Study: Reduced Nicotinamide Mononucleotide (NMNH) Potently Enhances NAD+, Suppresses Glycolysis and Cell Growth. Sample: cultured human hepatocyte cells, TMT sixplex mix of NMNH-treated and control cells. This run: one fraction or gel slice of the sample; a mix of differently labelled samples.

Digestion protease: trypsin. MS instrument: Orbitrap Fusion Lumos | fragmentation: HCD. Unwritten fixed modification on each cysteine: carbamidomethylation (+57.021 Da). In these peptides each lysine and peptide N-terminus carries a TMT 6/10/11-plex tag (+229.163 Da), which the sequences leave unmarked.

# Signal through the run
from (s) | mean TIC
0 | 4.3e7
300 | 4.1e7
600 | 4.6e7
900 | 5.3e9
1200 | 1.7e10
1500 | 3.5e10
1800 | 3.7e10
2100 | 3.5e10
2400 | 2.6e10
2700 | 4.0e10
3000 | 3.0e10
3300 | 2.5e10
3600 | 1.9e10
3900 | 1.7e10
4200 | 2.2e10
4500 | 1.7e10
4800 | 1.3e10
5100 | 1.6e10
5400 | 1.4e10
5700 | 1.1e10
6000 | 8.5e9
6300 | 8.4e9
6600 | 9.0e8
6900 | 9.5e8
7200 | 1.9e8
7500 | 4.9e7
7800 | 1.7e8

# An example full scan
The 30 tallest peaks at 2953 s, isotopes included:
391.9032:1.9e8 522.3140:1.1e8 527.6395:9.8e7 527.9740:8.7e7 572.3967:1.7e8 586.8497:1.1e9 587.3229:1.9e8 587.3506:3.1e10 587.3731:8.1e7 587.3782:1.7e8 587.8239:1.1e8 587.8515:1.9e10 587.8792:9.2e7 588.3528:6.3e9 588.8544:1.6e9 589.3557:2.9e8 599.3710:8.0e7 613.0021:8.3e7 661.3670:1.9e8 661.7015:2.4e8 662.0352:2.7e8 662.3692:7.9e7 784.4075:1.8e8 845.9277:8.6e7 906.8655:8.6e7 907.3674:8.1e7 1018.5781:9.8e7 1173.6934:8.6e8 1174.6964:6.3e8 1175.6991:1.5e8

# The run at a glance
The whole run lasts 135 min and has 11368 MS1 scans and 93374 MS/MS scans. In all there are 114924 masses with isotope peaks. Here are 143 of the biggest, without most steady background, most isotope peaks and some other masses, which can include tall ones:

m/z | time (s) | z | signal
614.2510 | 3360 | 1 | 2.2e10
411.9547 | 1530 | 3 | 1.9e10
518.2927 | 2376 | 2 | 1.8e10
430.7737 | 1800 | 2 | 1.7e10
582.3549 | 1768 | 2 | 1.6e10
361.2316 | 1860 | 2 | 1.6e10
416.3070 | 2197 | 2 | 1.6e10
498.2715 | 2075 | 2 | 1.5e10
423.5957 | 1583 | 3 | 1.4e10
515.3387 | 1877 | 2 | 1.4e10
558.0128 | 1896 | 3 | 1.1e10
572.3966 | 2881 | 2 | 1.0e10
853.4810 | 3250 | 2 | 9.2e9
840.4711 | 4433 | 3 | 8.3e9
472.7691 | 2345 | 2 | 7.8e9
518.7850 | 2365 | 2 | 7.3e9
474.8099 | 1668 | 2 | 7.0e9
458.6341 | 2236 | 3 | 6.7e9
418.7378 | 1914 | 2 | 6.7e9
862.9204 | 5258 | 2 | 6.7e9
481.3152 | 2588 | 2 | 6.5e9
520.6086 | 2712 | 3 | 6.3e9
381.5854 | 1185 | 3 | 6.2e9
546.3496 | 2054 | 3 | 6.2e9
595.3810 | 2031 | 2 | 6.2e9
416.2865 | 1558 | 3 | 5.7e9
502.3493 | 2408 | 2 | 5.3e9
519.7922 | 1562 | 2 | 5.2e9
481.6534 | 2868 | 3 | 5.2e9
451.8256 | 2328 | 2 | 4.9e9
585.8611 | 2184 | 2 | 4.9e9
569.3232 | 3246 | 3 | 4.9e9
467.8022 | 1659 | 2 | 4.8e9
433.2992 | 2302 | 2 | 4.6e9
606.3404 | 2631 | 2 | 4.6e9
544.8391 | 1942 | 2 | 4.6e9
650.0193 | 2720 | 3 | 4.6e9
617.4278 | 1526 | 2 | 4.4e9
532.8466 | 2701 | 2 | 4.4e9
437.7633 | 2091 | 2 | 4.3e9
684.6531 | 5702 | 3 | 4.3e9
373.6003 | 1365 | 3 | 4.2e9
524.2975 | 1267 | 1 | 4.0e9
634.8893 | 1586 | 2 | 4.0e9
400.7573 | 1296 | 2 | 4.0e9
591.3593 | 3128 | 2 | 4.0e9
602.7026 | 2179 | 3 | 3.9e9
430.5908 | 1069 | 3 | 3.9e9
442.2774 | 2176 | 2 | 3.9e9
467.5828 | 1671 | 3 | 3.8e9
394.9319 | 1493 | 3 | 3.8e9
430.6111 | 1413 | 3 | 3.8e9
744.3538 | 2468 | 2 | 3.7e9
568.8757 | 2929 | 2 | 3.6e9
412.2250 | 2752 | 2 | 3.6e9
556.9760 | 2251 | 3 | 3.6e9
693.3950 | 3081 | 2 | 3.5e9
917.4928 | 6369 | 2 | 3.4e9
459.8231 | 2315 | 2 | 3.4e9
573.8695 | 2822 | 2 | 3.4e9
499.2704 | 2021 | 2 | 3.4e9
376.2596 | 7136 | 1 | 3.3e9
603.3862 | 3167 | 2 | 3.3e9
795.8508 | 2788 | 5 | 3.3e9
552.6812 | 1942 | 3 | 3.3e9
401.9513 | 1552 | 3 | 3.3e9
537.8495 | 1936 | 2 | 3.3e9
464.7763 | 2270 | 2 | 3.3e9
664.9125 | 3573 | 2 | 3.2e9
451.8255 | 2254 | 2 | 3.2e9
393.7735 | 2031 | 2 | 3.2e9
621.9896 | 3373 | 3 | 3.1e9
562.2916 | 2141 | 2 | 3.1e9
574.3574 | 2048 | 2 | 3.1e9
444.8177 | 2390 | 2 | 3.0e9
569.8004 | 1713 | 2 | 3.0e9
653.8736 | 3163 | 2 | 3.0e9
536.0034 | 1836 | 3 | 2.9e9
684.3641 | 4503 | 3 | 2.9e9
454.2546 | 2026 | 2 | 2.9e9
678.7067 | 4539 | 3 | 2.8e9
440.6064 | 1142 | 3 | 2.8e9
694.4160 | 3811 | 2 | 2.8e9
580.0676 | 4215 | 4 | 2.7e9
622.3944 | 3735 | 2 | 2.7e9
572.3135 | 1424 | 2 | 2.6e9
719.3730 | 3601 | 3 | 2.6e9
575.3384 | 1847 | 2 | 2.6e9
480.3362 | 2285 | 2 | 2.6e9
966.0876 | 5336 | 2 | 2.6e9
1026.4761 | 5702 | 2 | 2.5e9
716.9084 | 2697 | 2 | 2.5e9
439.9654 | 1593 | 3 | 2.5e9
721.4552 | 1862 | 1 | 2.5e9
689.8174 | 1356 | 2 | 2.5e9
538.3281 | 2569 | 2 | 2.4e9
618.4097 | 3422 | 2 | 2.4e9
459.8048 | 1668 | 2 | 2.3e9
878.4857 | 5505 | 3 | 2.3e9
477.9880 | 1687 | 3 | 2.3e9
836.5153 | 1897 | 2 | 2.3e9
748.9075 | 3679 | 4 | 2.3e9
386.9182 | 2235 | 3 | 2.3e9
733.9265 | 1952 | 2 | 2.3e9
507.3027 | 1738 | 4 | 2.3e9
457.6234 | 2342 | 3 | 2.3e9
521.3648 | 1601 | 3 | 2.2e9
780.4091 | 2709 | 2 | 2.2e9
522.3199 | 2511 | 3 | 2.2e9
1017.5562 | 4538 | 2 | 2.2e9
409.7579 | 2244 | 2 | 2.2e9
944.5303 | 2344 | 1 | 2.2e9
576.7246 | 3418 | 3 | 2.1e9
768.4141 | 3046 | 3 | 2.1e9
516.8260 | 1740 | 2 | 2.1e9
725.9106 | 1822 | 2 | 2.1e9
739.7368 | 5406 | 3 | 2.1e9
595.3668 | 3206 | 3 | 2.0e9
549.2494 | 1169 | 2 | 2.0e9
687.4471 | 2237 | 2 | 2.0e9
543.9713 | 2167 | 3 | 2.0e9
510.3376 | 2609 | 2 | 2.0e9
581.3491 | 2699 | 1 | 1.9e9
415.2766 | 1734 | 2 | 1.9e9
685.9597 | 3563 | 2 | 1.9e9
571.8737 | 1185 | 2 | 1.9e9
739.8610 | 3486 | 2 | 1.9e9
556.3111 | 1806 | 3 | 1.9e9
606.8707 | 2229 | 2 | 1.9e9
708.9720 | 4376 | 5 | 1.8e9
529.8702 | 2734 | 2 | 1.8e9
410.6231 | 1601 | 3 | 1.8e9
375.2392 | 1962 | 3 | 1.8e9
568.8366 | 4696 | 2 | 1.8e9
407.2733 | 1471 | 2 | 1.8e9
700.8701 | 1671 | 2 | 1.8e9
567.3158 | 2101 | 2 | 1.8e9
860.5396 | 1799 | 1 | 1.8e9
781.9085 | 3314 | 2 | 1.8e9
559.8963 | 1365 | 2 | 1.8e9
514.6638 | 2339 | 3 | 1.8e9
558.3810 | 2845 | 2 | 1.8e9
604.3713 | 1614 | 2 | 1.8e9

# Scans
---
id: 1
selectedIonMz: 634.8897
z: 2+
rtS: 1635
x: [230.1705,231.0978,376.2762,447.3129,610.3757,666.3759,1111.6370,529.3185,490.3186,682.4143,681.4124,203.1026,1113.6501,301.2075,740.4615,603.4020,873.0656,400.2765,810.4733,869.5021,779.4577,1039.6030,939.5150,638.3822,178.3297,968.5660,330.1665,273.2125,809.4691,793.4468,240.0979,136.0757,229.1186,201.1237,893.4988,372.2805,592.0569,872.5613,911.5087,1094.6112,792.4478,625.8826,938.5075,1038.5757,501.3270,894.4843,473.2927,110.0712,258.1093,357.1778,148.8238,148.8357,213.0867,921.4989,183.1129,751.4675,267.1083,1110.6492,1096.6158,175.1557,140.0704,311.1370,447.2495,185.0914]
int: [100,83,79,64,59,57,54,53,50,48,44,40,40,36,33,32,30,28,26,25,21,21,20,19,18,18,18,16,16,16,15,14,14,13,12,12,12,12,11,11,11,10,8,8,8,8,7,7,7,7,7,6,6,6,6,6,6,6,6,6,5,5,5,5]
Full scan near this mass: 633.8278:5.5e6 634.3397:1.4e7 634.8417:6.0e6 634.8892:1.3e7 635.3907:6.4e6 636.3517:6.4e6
Top candidate: AVEHINK
Reliability: 0.99
Protein: Alpha-enolase (ENO1, P06733)
Labelled peaks: 376.2762 [y(1)] | 490.3186 [y(2)] | 603.4020 [y(3)] | 740.4615 [y(4)] | 869.5021 [y(5)] | 968.5660 [y(6)] | 301.2075 [b(1)] | 400.2765 [b(2)] | 529.3185 [b(3)] | 666.3759 [b(4)] | 779.4577 [b(5)] | 893.4988 [b(6)] | 447.2495 [b(6)²⁺] | 473.2927 [y(2)-NH3] | 273.2125 [a(1)] | 372.2805 [a(2)] | 501.3270 [a(3)] | 638.3822 [a(4)] | 751.4675 [a(5)] | 625.8826 [precursor-H2O²⁺] | 110.0712 [immonium H] | 230.1705 [tag ion]

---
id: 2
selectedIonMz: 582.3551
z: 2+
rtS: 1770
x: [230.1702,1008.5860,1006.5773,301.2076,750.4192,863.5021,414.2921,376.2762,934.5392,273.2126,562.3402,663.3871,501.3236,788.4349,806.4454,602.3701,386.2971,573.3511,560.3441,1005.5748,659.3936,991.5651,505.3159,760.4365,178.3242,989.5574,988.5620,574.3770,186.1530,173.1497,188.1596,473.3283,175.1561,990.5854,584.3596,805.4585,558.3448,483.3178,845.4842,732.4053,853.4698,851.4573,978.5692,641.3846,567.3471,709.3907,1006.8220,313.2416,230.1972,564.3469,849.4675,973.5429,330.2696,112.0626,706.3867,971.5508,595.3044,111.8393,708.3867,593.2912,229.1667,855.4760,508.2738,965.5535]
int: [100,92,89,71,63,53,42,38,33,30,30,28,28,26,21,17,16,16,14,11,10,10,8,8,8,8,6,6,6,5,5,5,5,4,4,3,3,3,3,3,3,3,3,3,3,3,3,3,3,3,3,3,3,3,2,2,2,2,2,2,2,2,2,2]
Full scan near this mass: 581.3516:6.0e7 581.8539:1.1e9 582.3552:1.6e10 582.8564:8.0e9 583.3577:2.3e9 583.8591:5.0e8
Top candidate: ALSTGEK
Reliability: 0.99
Protein: Peptidyl-prolyl cis-trans isomerase A (PPIA, P62937) (or a close relative)
Labelled peaks: 376.2762 [y(1)] | 505.3159 [y(2)] | 562.3402 [y(3)] | 663.3871 [y(4)] | 750.4192 [y(5)] | 863.5021 [y(6)] | 301.2076 [b(1)] | 414.2921 [b(2)] | 501.3236 [b(3)] | 602.3701 [b(4)] | 659.3936 [b(5)] | 788.4349 [b(6)] | 732.4053 [y(5)-H2O] | 483.3178 [b(3)-H2O] | 584.3596 [b(4)-H2O] | 641.3846 [b(5)-H2O] | 273.2126 [a(1)] | 386.2971 [a(2)] | 473.3283 [a(3)] | 574.3770 [a(4)] | 760.4365 [a(6)] | 573.3511 [precursor-H2O²⁺] | 230.1702 [tag ion]

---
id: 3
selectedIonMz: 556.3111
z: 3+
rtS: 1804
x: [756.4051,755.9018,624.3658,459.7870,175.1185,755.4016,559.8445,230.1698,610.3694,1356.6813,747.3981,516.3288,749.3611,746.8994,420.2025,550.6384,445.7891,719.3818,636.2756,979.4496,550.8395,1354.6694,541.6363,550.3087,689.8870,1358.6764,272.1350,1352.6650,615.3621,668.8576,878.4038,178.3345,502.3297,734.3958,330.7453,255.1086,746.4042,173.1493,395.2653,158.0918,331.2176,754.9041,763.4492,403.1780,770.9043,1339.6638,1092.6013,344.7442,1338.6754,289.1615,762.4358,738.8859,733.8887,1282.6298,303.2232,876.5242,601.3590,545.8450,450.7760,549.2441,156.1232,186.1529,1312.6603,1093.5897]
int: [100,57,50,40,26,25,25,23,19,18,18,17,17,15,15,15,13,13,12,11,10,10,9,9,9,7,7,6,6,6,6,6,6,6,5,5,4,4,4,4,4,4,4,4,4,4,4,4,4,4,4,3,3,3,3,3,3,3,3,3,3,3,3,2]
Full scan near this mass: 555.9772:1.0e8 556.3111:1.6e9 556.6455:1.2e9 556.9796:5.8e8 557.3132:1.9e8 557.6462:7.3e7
Top candidate: TKTEISEMNR
Reliability: 0.99
Protein: Keratin, type II cytoskeletal 8 (KRT8, P05787) (or a close relative)
Labelled peaks: 175.1185 [y(1)] | 289.1615 [y(2)] | 420.2025 [y(3)] | 549.2441 [y(4)] | 636.2756 [y(5)] | 749.3611 [y(6)] | 878.4038 [y(7)] | 979.4496 [y(8)] | 668.8576 [y(9)²⁺] | 331.2176 [b(1)] | 344.7442 [b(2)²⁺] | 395.2653 [b(3)²⁺] | 459.7870 [b(4)²⁺] | 516.3288 [b(5)²⁺] | 559.8445 [b(6)²⁺] | 624.3658 [b(7)²⁺] | 689.8870 [b(8)²⁺] | 158.0918 [y(1)-NH3] | 272.1350 [y(2)-NH3] | 403.1780 [y(3)-NH3] | 550.8395 [b(6)-H2O²⁺] | 615.3621 [b(7)-H2O²⁺] | 303.2232 [a(1)] | 550.3087 [precursor-H2O³⁺] | 550.6384 [precursor-NH3³⁺] | 230.1698 [tag ion]

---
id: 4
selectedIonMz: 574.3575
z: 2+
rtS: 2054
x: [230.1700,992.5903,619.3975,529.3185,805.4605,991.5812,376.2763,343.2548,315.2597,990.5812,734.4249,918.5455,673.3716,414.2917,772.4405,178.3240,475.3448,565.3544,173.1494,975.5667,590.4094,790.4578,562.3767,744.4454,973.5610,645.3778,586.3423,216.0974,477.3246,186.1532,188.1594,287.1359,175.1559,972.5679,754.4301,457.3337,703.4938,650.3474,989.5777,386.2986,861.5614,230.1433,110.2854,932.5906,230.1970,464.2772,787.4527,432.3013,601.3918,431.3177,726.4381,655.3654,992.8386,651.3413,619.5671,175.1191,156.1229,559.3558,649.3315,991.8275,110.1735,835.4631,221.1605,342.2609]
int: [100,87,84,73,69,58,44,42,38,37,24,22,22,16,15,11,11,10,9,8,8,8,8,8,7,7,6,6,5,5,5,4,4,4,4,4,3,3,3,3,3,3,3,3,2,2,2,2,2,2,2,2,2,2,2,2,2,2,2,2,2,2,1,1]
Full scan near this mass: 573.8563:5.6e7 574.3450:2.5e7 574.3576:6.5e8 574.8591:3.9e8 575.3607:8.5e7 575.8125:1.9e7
Top candidate: IADGSVK
Reliability: 0.99
Protein: Aldo-keto reductase family 1 member C2 (AKR1C2, P52895) (or a close relative)
Labelled peaks: 376.2763 [y(1)] | 475.3448 [y(2)] | 562.3767 [y(3)] | 619.3975 [y(4)] | 734.4249 [y(5)] | 805.4605 [y(6)] | 343.2548 [b(1)] | 414.2917 [b(2)] | 529.3185 [b(3)] | 586.3423 [b(4)] | 673.3716 [b(5)] | 772.4405 [b(6)] | 457.3337 [y(2)-H2O] | 601.3918 [y(4)-H2O] | 787.4527 [y(6)-H2O] | 655.3654 [b(5)-H2O] | 754.4301 [b(6)-H2O] | 315.2597 [a(1)] | 386.2986 [a(2)] | 645.3778 [a(5)] | 744.4454 [a(6)] | 565.3544 [precursor-H2O²⁺] | 230.1700 [tag ion]

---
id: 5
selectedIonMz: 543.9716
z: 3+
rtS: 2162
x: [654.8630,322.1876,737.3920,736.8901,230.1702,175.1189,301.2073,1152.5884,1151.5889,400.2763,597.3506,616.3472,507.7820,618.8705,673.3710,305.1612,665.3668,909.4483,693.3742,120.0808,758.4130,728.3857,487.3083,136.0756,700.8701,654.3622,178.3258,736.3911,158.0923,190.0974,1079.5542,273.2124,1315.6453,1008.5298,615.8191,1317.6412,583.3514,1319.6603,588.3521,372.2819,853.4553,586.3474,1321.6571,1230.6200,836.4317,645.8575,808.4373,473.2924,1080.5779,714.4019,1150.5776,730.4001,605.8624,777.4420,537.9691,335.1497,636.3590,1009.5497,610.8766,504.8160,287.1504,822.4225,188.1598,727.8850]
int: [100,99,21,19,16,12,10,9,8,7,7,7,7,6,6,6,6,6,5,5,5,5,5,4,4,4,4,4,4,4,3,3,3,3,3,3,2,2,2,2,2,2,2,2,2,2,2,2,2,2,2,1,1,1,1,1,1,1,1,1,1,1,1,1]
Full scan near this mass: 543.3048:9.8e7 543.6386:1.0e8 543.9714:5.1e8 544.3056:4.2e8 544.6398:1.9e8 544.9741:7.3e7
Top candidate: AVSEGYKDFR
Reliability: 0.99
Protein: Cytidine deaminase (CDA, P32320)
Labelled peaks: 175.1189 [y(1)] | 322.1876 [y(2)] | 507.7820 [y(6)²⁺] | 1230.6200 [y(8)] | 615.8191 [y(8)²⁺] | 301.2073 [b(1)] | 400.2763 [b(2)] | 487.3083 [b(3)] | 616.3472 [b(4)] | 673.3710 [b(5)] | 836.4317 [b(6)] | 597.3506 [b(7)²⁺] | 654.8630 [b(8)²⁺] | 158.0923 [y(1)-NH3] | 305.1612 [y(2)-NH3] | 777.4420 [y(4)-NH3] | 645.8575 [b(8)-H2O²⁺] | 273.2124 [a(1)] | 372.2819 [a(2)] | 588.3521 [a(4)] | 808.4373 [a(6)] | 537.9691 [precursor-H2O³⁺] | 473.2924 [int(KD)] | 636.3590 [int(YKD)] | 693.3742 [int(GYKD)] | 120.0808 [immonium F] | 136.0756 [immonium Y] | 230.1702 [tag ion]

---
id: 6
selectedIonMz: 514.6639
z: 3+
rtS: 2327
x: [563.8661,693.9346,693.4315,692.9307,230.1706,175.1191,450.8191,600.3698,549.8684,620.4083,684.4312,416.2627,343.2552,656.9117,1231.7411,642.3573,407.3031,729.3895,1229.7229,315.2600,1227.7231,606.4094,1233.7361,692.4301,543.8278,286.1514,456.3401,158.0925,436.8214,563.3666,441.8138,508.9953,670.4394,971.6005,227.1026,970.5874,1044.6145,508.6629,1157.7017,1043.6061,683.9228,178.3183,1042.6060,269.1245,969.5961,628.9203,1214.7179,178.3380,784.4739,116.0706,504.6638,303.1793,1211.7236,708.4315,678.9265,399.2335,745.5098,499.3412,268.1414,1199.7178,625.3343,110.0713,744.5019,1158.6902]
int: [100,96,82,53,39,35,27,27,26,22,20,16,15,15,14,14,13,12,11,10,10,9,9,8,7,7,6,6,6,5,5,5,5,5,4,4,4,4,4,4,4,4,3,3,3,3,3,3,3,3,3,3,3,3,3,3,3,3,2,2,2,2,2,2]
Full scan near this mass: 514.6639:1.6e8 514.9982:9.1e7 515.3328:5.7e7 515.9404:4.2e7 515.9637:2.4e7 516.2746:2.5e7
Top candidate: ILKSPEIQR
Reliability: 0.99
Protein: Large ribosomal subunit protein uL4 (RPL4, P36578)
Labelled peaks: 175.1191 [y(1)] | 303.1793 [y(2)] | 416.2627 [y(3)] | 642.3573 [y(5)] | 729.3895 [y(6)] | 543.8278 [y(7)²⁺] | 600.3698 [y(8)²⁺] | 343.2552 [b(1)] | 456.3401 [b(2)] | 407.3031 [b(3)²⁺] | 450.8191 [b(4)²⁺] | 499.3412 [b(5)²⁺] | 563.8661 [b(6)²⁺] | 620.4083 [b(7)²⁺] | 684.4312 [b(8)²⁺] | 158.0925 [y(1)-NH3] | 286.1514 [y(2)-NH3] | 399.2335 [y(3)-NH3] | 625.3343 [y(5)-NH3] | 441.8138 [b(4)-H2O²⁺] | 315.2600 [a(1)] | 508.6629 [precursor-H2O³⁺] | 508.9953 [precursor-NH3³⁺] | 227.1026 [int(PE)] | 230.1706 [tag ion]

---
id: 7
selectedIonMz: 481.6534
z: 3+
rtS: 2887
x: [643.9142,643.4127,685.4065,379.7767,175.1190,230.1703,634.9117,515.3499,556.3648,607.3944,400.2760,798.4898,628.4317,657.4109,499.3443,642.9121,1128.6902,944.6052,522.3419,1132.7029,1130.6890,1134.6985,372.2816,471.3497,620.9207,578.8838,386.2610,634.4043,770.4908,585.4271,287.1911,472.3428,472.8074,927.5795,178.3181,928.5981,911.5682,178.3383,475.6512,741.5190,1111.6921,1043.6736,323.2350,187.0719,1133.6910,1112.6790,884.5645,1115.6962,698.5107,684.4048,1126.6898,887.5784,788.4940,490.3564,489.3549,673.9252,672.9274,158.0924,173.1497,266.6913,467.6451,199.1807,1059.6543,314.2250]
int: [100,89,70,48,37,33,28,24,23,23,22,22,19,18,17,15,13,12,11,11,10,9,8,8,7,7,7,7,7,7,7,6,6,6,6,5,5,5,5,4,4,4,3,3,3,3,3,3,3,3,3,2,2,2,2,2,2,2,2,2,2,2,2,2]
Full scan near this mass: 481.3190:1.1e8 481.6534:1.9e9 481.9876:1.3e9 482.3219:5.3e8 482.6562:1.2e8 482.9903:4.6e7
Top candidate: GLVGEIIKR
Reliability: 0.99
Protein: Nucleoside diphosphate kinase B (NME2, P22392) (or a close relative)
Labelled peaks: 175.1190 [y(1)] | 266.6913 [y(2)²⁺] | 323.2350 [y(3)²⁺] | 379.7767 [y(4)²⁺] | 887.5784 [y(5)] | 944.6052 [y(6)] | 472.8074 [y(6)²⁺] | 1043.6736 [y(7)] | 522.3419 [y(7)²⁺] | 578.8838 [y(8)²⁺] | 386.2610 [y(8)³⁺] | 287.1911 [b(1)] | 400.2760 [b(2)] | 499.3443 [b(3)] | 556.3648 [b(4)] | 685.4065 [b(5)] | 798.4898 [b(6)] | 911.5682 [b(7)] | 634.9117 [b(8)²⁺] | 158.0924 [y(1)-NH3] | 515.3499 [y(2)-NH3] | 628.4317 [y(3)-NH3] | 741.5190 [y(4)-NH3] | 927.5795 [y(6)-NH3] | 372.2816 [a(2)] | 471.3497 [a(3)] | 657.4109 [a(5)] | 770.4908 [a(6)] | 475.6512 [precursor-H2O³⁺] | 187.0719 [int(GE)] | 230.1703 [tag ion]

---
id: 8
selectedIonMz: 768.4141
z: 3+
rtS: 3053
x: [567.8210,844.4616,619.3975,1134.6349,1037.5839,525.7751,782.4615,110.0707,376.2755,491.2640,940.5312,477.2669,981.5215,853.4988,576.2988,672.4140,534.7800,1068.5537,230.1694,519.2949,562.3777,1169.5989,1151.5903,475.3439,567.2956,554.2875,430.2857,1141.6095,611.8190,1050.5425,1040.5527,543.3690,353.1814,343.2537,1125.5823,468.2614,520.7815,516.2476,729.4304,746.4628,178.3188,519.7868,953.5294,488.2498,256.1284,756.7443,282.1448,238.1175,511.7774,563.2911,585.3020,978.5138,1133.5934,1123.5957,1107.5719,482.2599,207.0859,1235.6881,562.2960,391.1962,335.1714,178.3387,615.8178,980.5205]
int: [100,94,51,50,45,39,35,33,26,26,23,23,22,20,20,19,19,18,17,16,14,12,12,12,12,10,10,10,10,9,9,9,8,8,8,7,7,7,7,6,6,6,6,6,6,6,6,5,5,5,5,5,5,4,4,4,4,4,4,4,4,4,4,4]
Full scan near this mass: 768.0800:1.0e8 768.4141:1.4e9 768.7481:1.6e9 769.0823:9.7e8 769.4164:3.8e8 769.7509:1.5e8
Top candidate: LSLEGDHSTPPSAYGSVK
Reliability: 0.99
Protein: Annexin A2 (ANXA2, P07355) (or a close relative)
Labelled peaks: 376.2755 [y(1)] | 475.3439 [y(2)] | 562.3777 [y(3)] | 619.3975 [y(4)] | 782.4615 [y(5)] | 853.4988 [y(6)] | 940.5312 [y(7)] | 1037.5839 [y(8)] | 519.2949 [y(8)²⁺] | 1134.6349 [y(9)] | 567.8210 [y(9)²⁺] | 1235.6881 [y(10)] | 343.2537 [b(1)] | 430.2857 [b(2)] | 543.3690 [b(3)] | 672.4140 [b(4)] | 729.4304 [b(5)] | 844.4616 [b(6)] | 981.5215 [b(7)] | 491.2640 [b(7)²⁺] | 1068.5537 [b(8)] | 534.7800 [b(8)²⁺] | 1169.5989 [b(9)] | 585.3020 [b(9)²⁺] | 482.2599 [b(7)-H2O²⁺] | 1050.5425 [b(8)-H2O] | 525.7751 [b(8)-H2O²⁺] | 1151.5903 [b(9)-H2O] | 576.2988 [b(9)-H2O²⁺] | 953.5294 [a(7)] | 1040.5527 [a(8)] | 1141.6095 [a(9)] | 238.1175 [int(PSA-H2O)] | 256.1284 [int(PSA)] | 282.1448 [int(PPS)] | 353.1814 [int(PPSA)] | 516.2476 [int(PPSAY)] | 110.0707 [immonium H] | 230.1694 [tag ion]

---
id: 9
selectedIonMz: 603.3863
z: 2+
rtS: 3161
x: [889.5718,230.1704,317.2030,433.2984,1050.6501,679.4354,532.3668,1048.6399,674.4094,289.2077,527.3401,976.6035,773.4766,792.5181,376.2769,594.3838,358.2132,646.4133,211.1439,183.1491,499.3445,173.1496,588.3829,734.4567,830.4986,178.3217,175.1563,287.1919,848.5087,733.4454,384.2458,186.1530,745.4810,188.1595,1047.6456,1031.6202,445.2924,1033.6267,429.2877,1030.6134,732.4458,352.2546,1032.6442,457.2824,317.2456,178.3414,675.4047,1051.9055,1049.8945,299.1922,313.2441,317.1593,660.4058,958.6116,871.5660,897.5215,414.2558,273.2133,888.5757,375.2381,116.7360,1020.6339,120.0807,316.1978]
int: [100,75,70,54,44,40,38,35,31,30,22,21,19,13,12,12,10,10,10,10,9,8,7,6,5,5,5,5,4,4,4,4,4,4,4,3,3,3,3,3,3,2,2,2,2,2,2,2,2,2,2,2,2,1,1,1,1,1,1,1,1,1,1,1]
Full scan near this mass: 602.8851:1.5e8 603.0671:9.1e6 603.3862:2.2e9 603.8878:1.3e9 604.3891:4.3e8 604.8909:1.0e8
Top candidate: SPLFVGK
Reliability: 0.99
Protein: Alpha-1-antiproteinase (SERPINA1, P34955, Bos taurus), a common contaminant
Labelled peaks: 376.2769 [y(1)] | 433.2984 [y(2)] | 532.3668 [y(3)] | 679.4354 [y(4)] | 792.5181 [y(5)] | 889.5718 [y(6)] | 445.2924 [y(6)²⁺] | 317.2030 [b(1)] | 414.2558 [b(2)] | 527.3401 [b(3)] | 674.4094 [b(4)] | 773.4766 [b(5)] | 830.4986 [b(6)] | 289.2077 [a(1)] | 499.3445 [a(3)] | 646.4133 [a(4)] | 745.4810 [a(5)] | 594.3838 [precursor-H2O²⁺] | 183.1491 [int(PL-CO)] | 211.1439 [int(PL)] | 358.2132 [int(PLF)] | 457.2824 [int(PLFV)] | 120.0807 [immonium F] | 230.1704 [tag ion]

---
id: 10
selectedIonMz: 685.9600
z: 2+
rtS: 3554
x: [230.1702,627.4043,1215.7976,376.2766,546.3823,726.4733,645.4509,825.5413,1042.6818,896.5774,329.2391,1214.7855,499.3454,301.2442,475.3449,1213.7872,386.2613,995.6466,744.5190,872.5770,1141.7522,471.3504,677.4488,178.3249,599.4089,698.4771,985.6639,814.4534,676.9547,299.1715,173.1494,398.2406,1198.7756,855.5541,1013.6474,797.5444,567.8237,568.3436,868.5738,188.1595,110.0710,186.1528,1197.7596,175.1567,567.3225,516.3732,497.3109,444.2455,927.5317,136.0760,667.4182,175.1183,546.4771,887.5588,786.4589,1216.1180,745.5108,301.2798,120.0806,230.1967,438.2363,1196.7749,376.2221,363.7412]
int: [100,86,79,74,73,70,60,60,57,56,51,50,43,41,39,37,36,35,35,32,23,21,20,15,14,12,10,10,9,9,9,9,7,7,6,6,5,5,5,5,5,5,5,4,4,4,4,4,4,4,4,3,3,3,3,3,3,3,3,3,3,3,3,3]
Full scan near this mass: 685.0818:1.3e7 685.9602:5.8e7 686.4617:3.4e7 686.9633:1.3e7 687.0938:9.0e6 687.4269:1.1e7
Top candidate: VGLQVVAVK
Reliability: 0.99
Protein: 60 kDa heat shock protein, mitochondrial (HSPD1, P10809)
Labelled peaks: 376.2766 [y(1)] | 475.3449 [y(2)] | 546.3823 [y(3)] | 645.4509 [y(4)] | 744.5190 [y(5)] | 872.5770 [y(6)] | 985.6639 [y(7)] | 1042.6818 [y(8)] | 329.2391 [b(1)] | 386.2613 [b(2)] | 499.3454 [b(3)] | 627.4043 [b(4)] | 726.4733 [b(5)] | 825.5413 [b(6)] | 896.5774 [b(7)] | 995.6466 [b(8)] | 855.5541 [y(6)-NH3] | 301.2442 [a(1)] | 471.3504 [a(3)] | 599.4089 [a(4)] | 698.4771 [a(5)] | 797.5444 [a(6)] | 676.9547 [precursor-H2O²⁺] | 677.4488 [precursor-NH3²⁺] | 299.1715 [int(GLQ)] | 398.2406 [int(GLQV)] | 230.1702 [tag ion]

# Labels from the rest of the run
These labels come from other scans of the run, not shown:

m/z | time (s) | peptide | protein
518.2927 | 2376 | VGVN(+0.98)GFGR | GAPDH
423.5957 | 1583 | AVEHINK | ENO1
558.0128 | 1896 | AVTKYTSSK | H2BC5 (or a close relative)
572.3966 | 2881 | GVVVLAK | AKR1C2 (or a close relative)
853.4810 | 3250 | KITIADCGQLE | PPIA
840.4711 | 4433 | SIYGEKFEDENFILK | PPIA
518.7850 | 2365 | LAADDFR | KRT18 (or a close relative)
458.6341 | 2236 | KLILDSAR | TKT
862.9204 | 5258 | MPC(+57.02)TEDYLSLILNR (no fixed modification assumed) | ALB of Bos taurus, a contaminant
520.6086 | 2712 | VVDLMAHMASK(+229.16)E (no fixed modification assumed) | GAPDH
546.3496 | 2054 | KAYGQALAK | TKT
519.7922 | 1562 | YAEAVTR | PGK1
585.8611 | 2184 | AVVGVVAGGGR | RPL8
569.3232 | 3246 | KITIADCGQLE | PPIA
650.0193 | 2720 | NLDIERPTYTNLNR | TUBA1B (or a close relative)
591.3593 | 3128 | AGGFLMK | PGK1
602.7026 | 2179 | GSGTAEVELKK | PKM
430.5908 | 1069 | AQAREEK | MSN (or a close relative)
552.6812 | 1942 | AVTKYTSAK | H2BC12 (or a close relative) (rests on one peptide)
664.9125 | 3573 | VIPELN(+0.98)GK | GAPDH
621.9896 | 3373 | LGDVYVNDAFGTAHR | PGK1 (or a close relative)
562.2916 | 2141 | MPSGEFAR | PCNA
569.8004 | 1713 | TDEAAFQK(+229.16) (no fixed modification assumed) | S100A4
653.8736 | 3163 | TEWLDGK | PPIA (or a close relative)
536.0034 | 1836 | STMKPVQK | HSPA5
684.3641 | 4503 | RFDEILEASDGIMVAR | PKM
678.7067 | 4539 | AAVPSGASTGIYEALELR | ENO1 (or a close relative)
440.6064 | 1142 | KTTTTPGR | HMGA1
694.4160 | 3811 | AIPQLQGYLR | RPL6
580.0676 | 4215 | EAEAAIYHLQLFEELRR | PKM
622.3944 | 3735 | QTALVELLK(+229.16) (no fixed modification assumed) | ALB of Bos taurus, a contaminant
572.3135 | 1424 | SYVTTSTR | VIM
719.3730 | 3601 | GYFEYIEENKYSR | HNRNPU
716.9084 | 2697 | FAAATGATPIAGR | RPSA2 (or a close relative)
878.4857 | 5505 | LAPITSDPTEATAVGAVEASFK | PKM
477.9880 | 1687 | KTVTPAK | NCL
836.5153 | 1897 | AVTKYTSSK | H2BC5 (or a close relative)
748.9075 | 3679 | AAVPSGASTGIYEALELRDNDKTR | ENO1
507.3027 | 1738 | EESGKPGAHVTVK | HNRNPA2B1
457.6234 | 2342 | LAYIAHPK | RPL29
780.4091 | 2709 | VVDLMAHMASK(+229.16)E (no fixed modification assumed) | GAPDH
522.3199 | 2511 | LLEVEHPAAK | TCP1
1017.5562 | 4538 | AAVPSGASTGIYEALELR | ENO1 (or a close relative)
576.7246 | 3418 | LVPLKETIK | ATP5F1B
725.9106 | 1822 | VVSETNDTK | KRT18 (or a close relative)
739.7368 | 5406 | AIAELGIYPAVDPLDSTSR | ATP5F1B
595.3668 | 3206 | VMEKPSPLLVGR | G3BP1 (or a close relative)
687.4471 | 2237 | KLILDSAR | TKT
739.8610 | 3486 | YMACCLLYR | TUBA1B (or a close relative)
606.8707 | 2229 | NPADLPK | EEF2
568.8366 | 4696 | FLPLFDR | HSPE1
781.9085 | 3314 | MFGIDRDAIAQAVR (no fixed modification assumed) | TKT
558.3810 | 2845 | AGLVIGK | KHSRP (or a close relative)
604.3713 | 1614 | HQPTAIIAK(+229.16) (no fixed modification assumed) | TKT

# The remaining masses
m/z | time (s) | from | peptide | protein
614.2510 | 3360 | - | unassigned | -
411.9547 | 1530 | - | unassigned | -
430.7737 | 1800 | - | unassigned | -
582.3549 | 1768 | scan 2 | ALSTGEK | PPIA (or a close relative)
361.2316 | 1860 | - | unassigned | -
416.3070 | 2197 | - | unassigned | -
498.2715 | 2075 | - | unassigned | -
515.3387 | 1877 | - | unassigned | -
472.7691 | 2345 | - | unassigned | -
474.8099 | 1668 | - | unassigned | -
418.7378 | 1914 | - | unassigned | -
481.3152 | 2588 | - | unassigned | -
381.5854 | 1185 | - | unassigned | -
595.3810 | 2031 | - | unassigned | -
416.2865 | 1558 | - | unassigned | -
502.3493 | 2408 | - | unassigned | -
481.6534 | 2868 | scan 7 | GLVGEIIKR | NME2 (or a close relative)
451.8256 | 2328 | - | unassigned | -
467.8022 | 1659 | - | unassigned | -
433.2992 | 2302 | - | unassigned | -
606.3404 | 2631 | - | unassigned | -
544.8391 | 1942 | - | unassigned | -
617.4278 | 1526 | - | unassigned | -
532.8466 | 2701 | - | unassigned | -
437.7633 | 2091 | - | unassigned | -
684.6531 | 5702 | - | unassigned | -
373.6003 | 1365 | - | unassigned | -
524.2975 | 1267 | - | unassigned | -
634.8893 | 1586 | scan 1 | AVEHINK | ENO1
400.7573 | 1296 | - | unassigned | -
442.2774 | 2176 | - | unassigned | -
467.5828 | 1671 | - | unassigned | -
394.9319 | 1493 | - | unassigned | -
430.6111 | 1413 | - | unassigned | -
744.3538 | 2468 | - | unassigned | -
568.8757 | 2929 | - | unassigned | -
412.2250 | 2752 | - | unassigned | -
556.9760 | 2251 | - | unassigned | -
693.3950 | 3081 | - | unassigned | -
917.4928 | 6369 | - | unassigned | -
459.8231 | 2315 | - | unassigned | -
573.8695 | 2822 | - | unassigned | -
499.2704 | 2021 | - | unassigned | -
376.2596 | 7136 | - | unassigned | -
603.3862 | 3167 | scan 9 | SPLFVGK | SERPINA1 of Bos taurus, a contaminant
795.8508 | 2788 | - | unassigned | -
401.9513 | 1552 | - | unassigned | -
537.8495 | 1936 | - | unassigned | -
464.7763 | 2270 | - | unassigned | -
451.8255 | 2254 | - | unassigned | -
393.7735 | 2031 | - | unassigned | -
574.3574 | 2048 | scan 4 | IADGSVK | AKR1C2 (or a close relative)
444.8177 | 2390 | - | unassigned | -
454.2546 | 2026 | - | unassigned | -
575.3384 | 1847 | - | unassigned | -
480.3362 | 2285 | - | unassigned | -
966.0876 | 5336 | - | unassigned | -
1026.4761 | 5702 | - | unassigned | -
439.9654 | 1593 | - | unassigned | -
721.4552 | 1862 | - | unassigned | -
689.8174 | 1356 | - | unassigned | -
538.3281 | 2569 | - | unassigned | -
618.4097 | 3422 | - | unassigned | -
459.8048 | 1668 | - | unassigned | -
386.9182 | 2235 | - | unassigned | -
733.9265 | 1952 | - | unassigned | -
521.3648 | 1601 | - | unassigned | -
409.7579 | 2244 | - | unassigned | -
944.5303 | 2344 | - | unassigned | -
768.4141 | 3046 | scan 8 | LSLEGDHSTPPSAYGSVK | ANXA2 (or a close relative)
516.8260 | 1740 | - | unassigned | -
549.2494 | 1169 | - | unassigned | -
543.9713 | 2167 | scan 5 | AVSEGYKDFR | CDA
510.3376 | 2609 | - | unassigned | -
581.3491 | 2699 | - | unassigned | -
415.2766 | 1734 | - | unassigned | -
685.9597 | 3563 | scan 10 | VGLQVVAVK | HSPD1
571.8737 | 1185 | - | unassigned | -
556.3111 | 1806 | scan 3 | TKTEISEMNR | KRT8 (or a close relative)
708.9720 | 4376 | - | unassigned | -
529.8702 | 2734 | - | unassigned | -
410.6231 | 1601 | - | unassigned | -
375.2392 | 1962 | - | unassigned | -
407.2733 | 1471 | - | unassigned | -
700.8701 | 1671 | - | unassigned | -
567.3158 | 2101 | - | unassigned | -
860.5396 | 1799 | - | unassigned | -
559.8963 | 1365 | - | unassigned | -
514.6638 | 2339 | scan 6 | ILKSPEIQR | RPL4

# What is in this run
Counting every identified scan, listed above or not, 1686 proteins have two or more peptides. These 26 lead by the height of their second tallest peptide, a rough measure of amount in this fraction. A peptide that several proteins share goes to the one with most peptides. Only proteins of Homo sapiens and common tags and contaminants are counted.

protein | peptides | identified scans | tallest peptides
Peptidyl-prolyl cis-trans isomerase A (PPIA, P62937) | 13 | 156 | 1.6e10 9.2e9 8.3e9
Aldo-keto reductase family 1 member C2 (AKR1C2, P52895) | 17 | 81 | 1.0e10 8.6e9 3.1e9
Transketolase (TKT, P29401) | 29 | 317 | 6.7e9 6.2e9 3.5e9
Phosphoglycerate kinase 1 (PGK1, P00558) | 11 | 56 | 5.2e9 4.0e9 3.1e9
Glyceraldehyde-3-phosphate dehydrogenase (GAPDH, P04406) | 33 | 415 | 1.8e10 3.2e9 2.2e9
60 kDa heat shock protein, mitochondrial (HSPD1, P10809) | 24 | 617 | 6.1e9 3.0e9 1.9e9
Histone H2A type 2-A (H2AC18, Q6FI13) (or a close relative) | 8 | 113 | 3.2e10 3.0e9 1.3e9
Pyruvate kinase PKM (PKM, P14618) | 31 | 441 | 3.9e9 2.9e9 2.7e9
Alpha-enolase (ENO1, P06733) | 41 | 453 | 1.4e10 2.8e9 2.3e9
Albumin (ALB, P02769, Bos taurus), a common contaminant | 35 | 163 | 6.7e9 2.7e9 1.1e9
ATP synthase F(1) complex subunit beta, mitochondrial (ATP5F1B, P06576) | 18 | 126 | 2.1e9 2.1e9 1.0e9
Keratin, type I cytoskeletal 18 (KRT18, P05783) | 21 | 95 | 7.3e9 2.1e9 8.1e8
Tubulin alpha-1B chain (TUBA1B, P68363) (or a close relative) | 20 | 147 | 4.6e9 1.9e9 1.4e9
Nucleolin (NCL, P19338) | 23 | 79 | 2.3e9 1.8e9 1.7e9
Vimentin (VIM, P08670) | 29 | 197 | 2.6e9 1.7e9 1.4e9
Actin, cytoplasmic 2 (ACTG1, P63261) | 30 | 658 | 1.5e9 1.5e9 1.0e9
Keratin, type II cytoskeletal 8 (KRT8, P05787) | 19 | 154 | 1.9e9 1.5e9 1.3e9
Annexin A2 (ANXA2, P07355) | 22 | 143 | 2.1e9 1.1e9 9.2e8
Tropomyosin alpha-4 chain (TPM4, P67936) | 12 | 60 | 1.6e9 1.1e9 3.5e8
Eukaryotic translation initiation factor 4B (EIF4B, P23588) | 5 | 20 | 1.4e9 1.1e9 5.5e7
Heat shock protein HSP 90-beta (HSP90AB1, P08238) | 24 | 123 | 1.6e9 1.0e9 5.0e8
Heterogeneous nuclear ribonucleoproteins A2/B1 (HNRNPA2B1, P22626) | 13 | 44 | 2.3e9 1.0e9 4.6e8
T-complex protein 1 subunit theta (CCT8, P50990) | 13 | 152 | 1.0e9 9.8e8 7.2e8
Large ribosomal subunit protein uL2 (RPL8, P62917) | 6 | 23 | 4.9e9 9.8e8 1.6e8
Large ribosomal subunit protein eL37 (RPL37, P61927) | 4 | 17 | 1.2e9 9.6e8 2.5e7
Endoplasmic reticulum chaperone BiP (HSPA5, P11021) | 18 | 115 | 2.9e9 9.2e8 7.7e8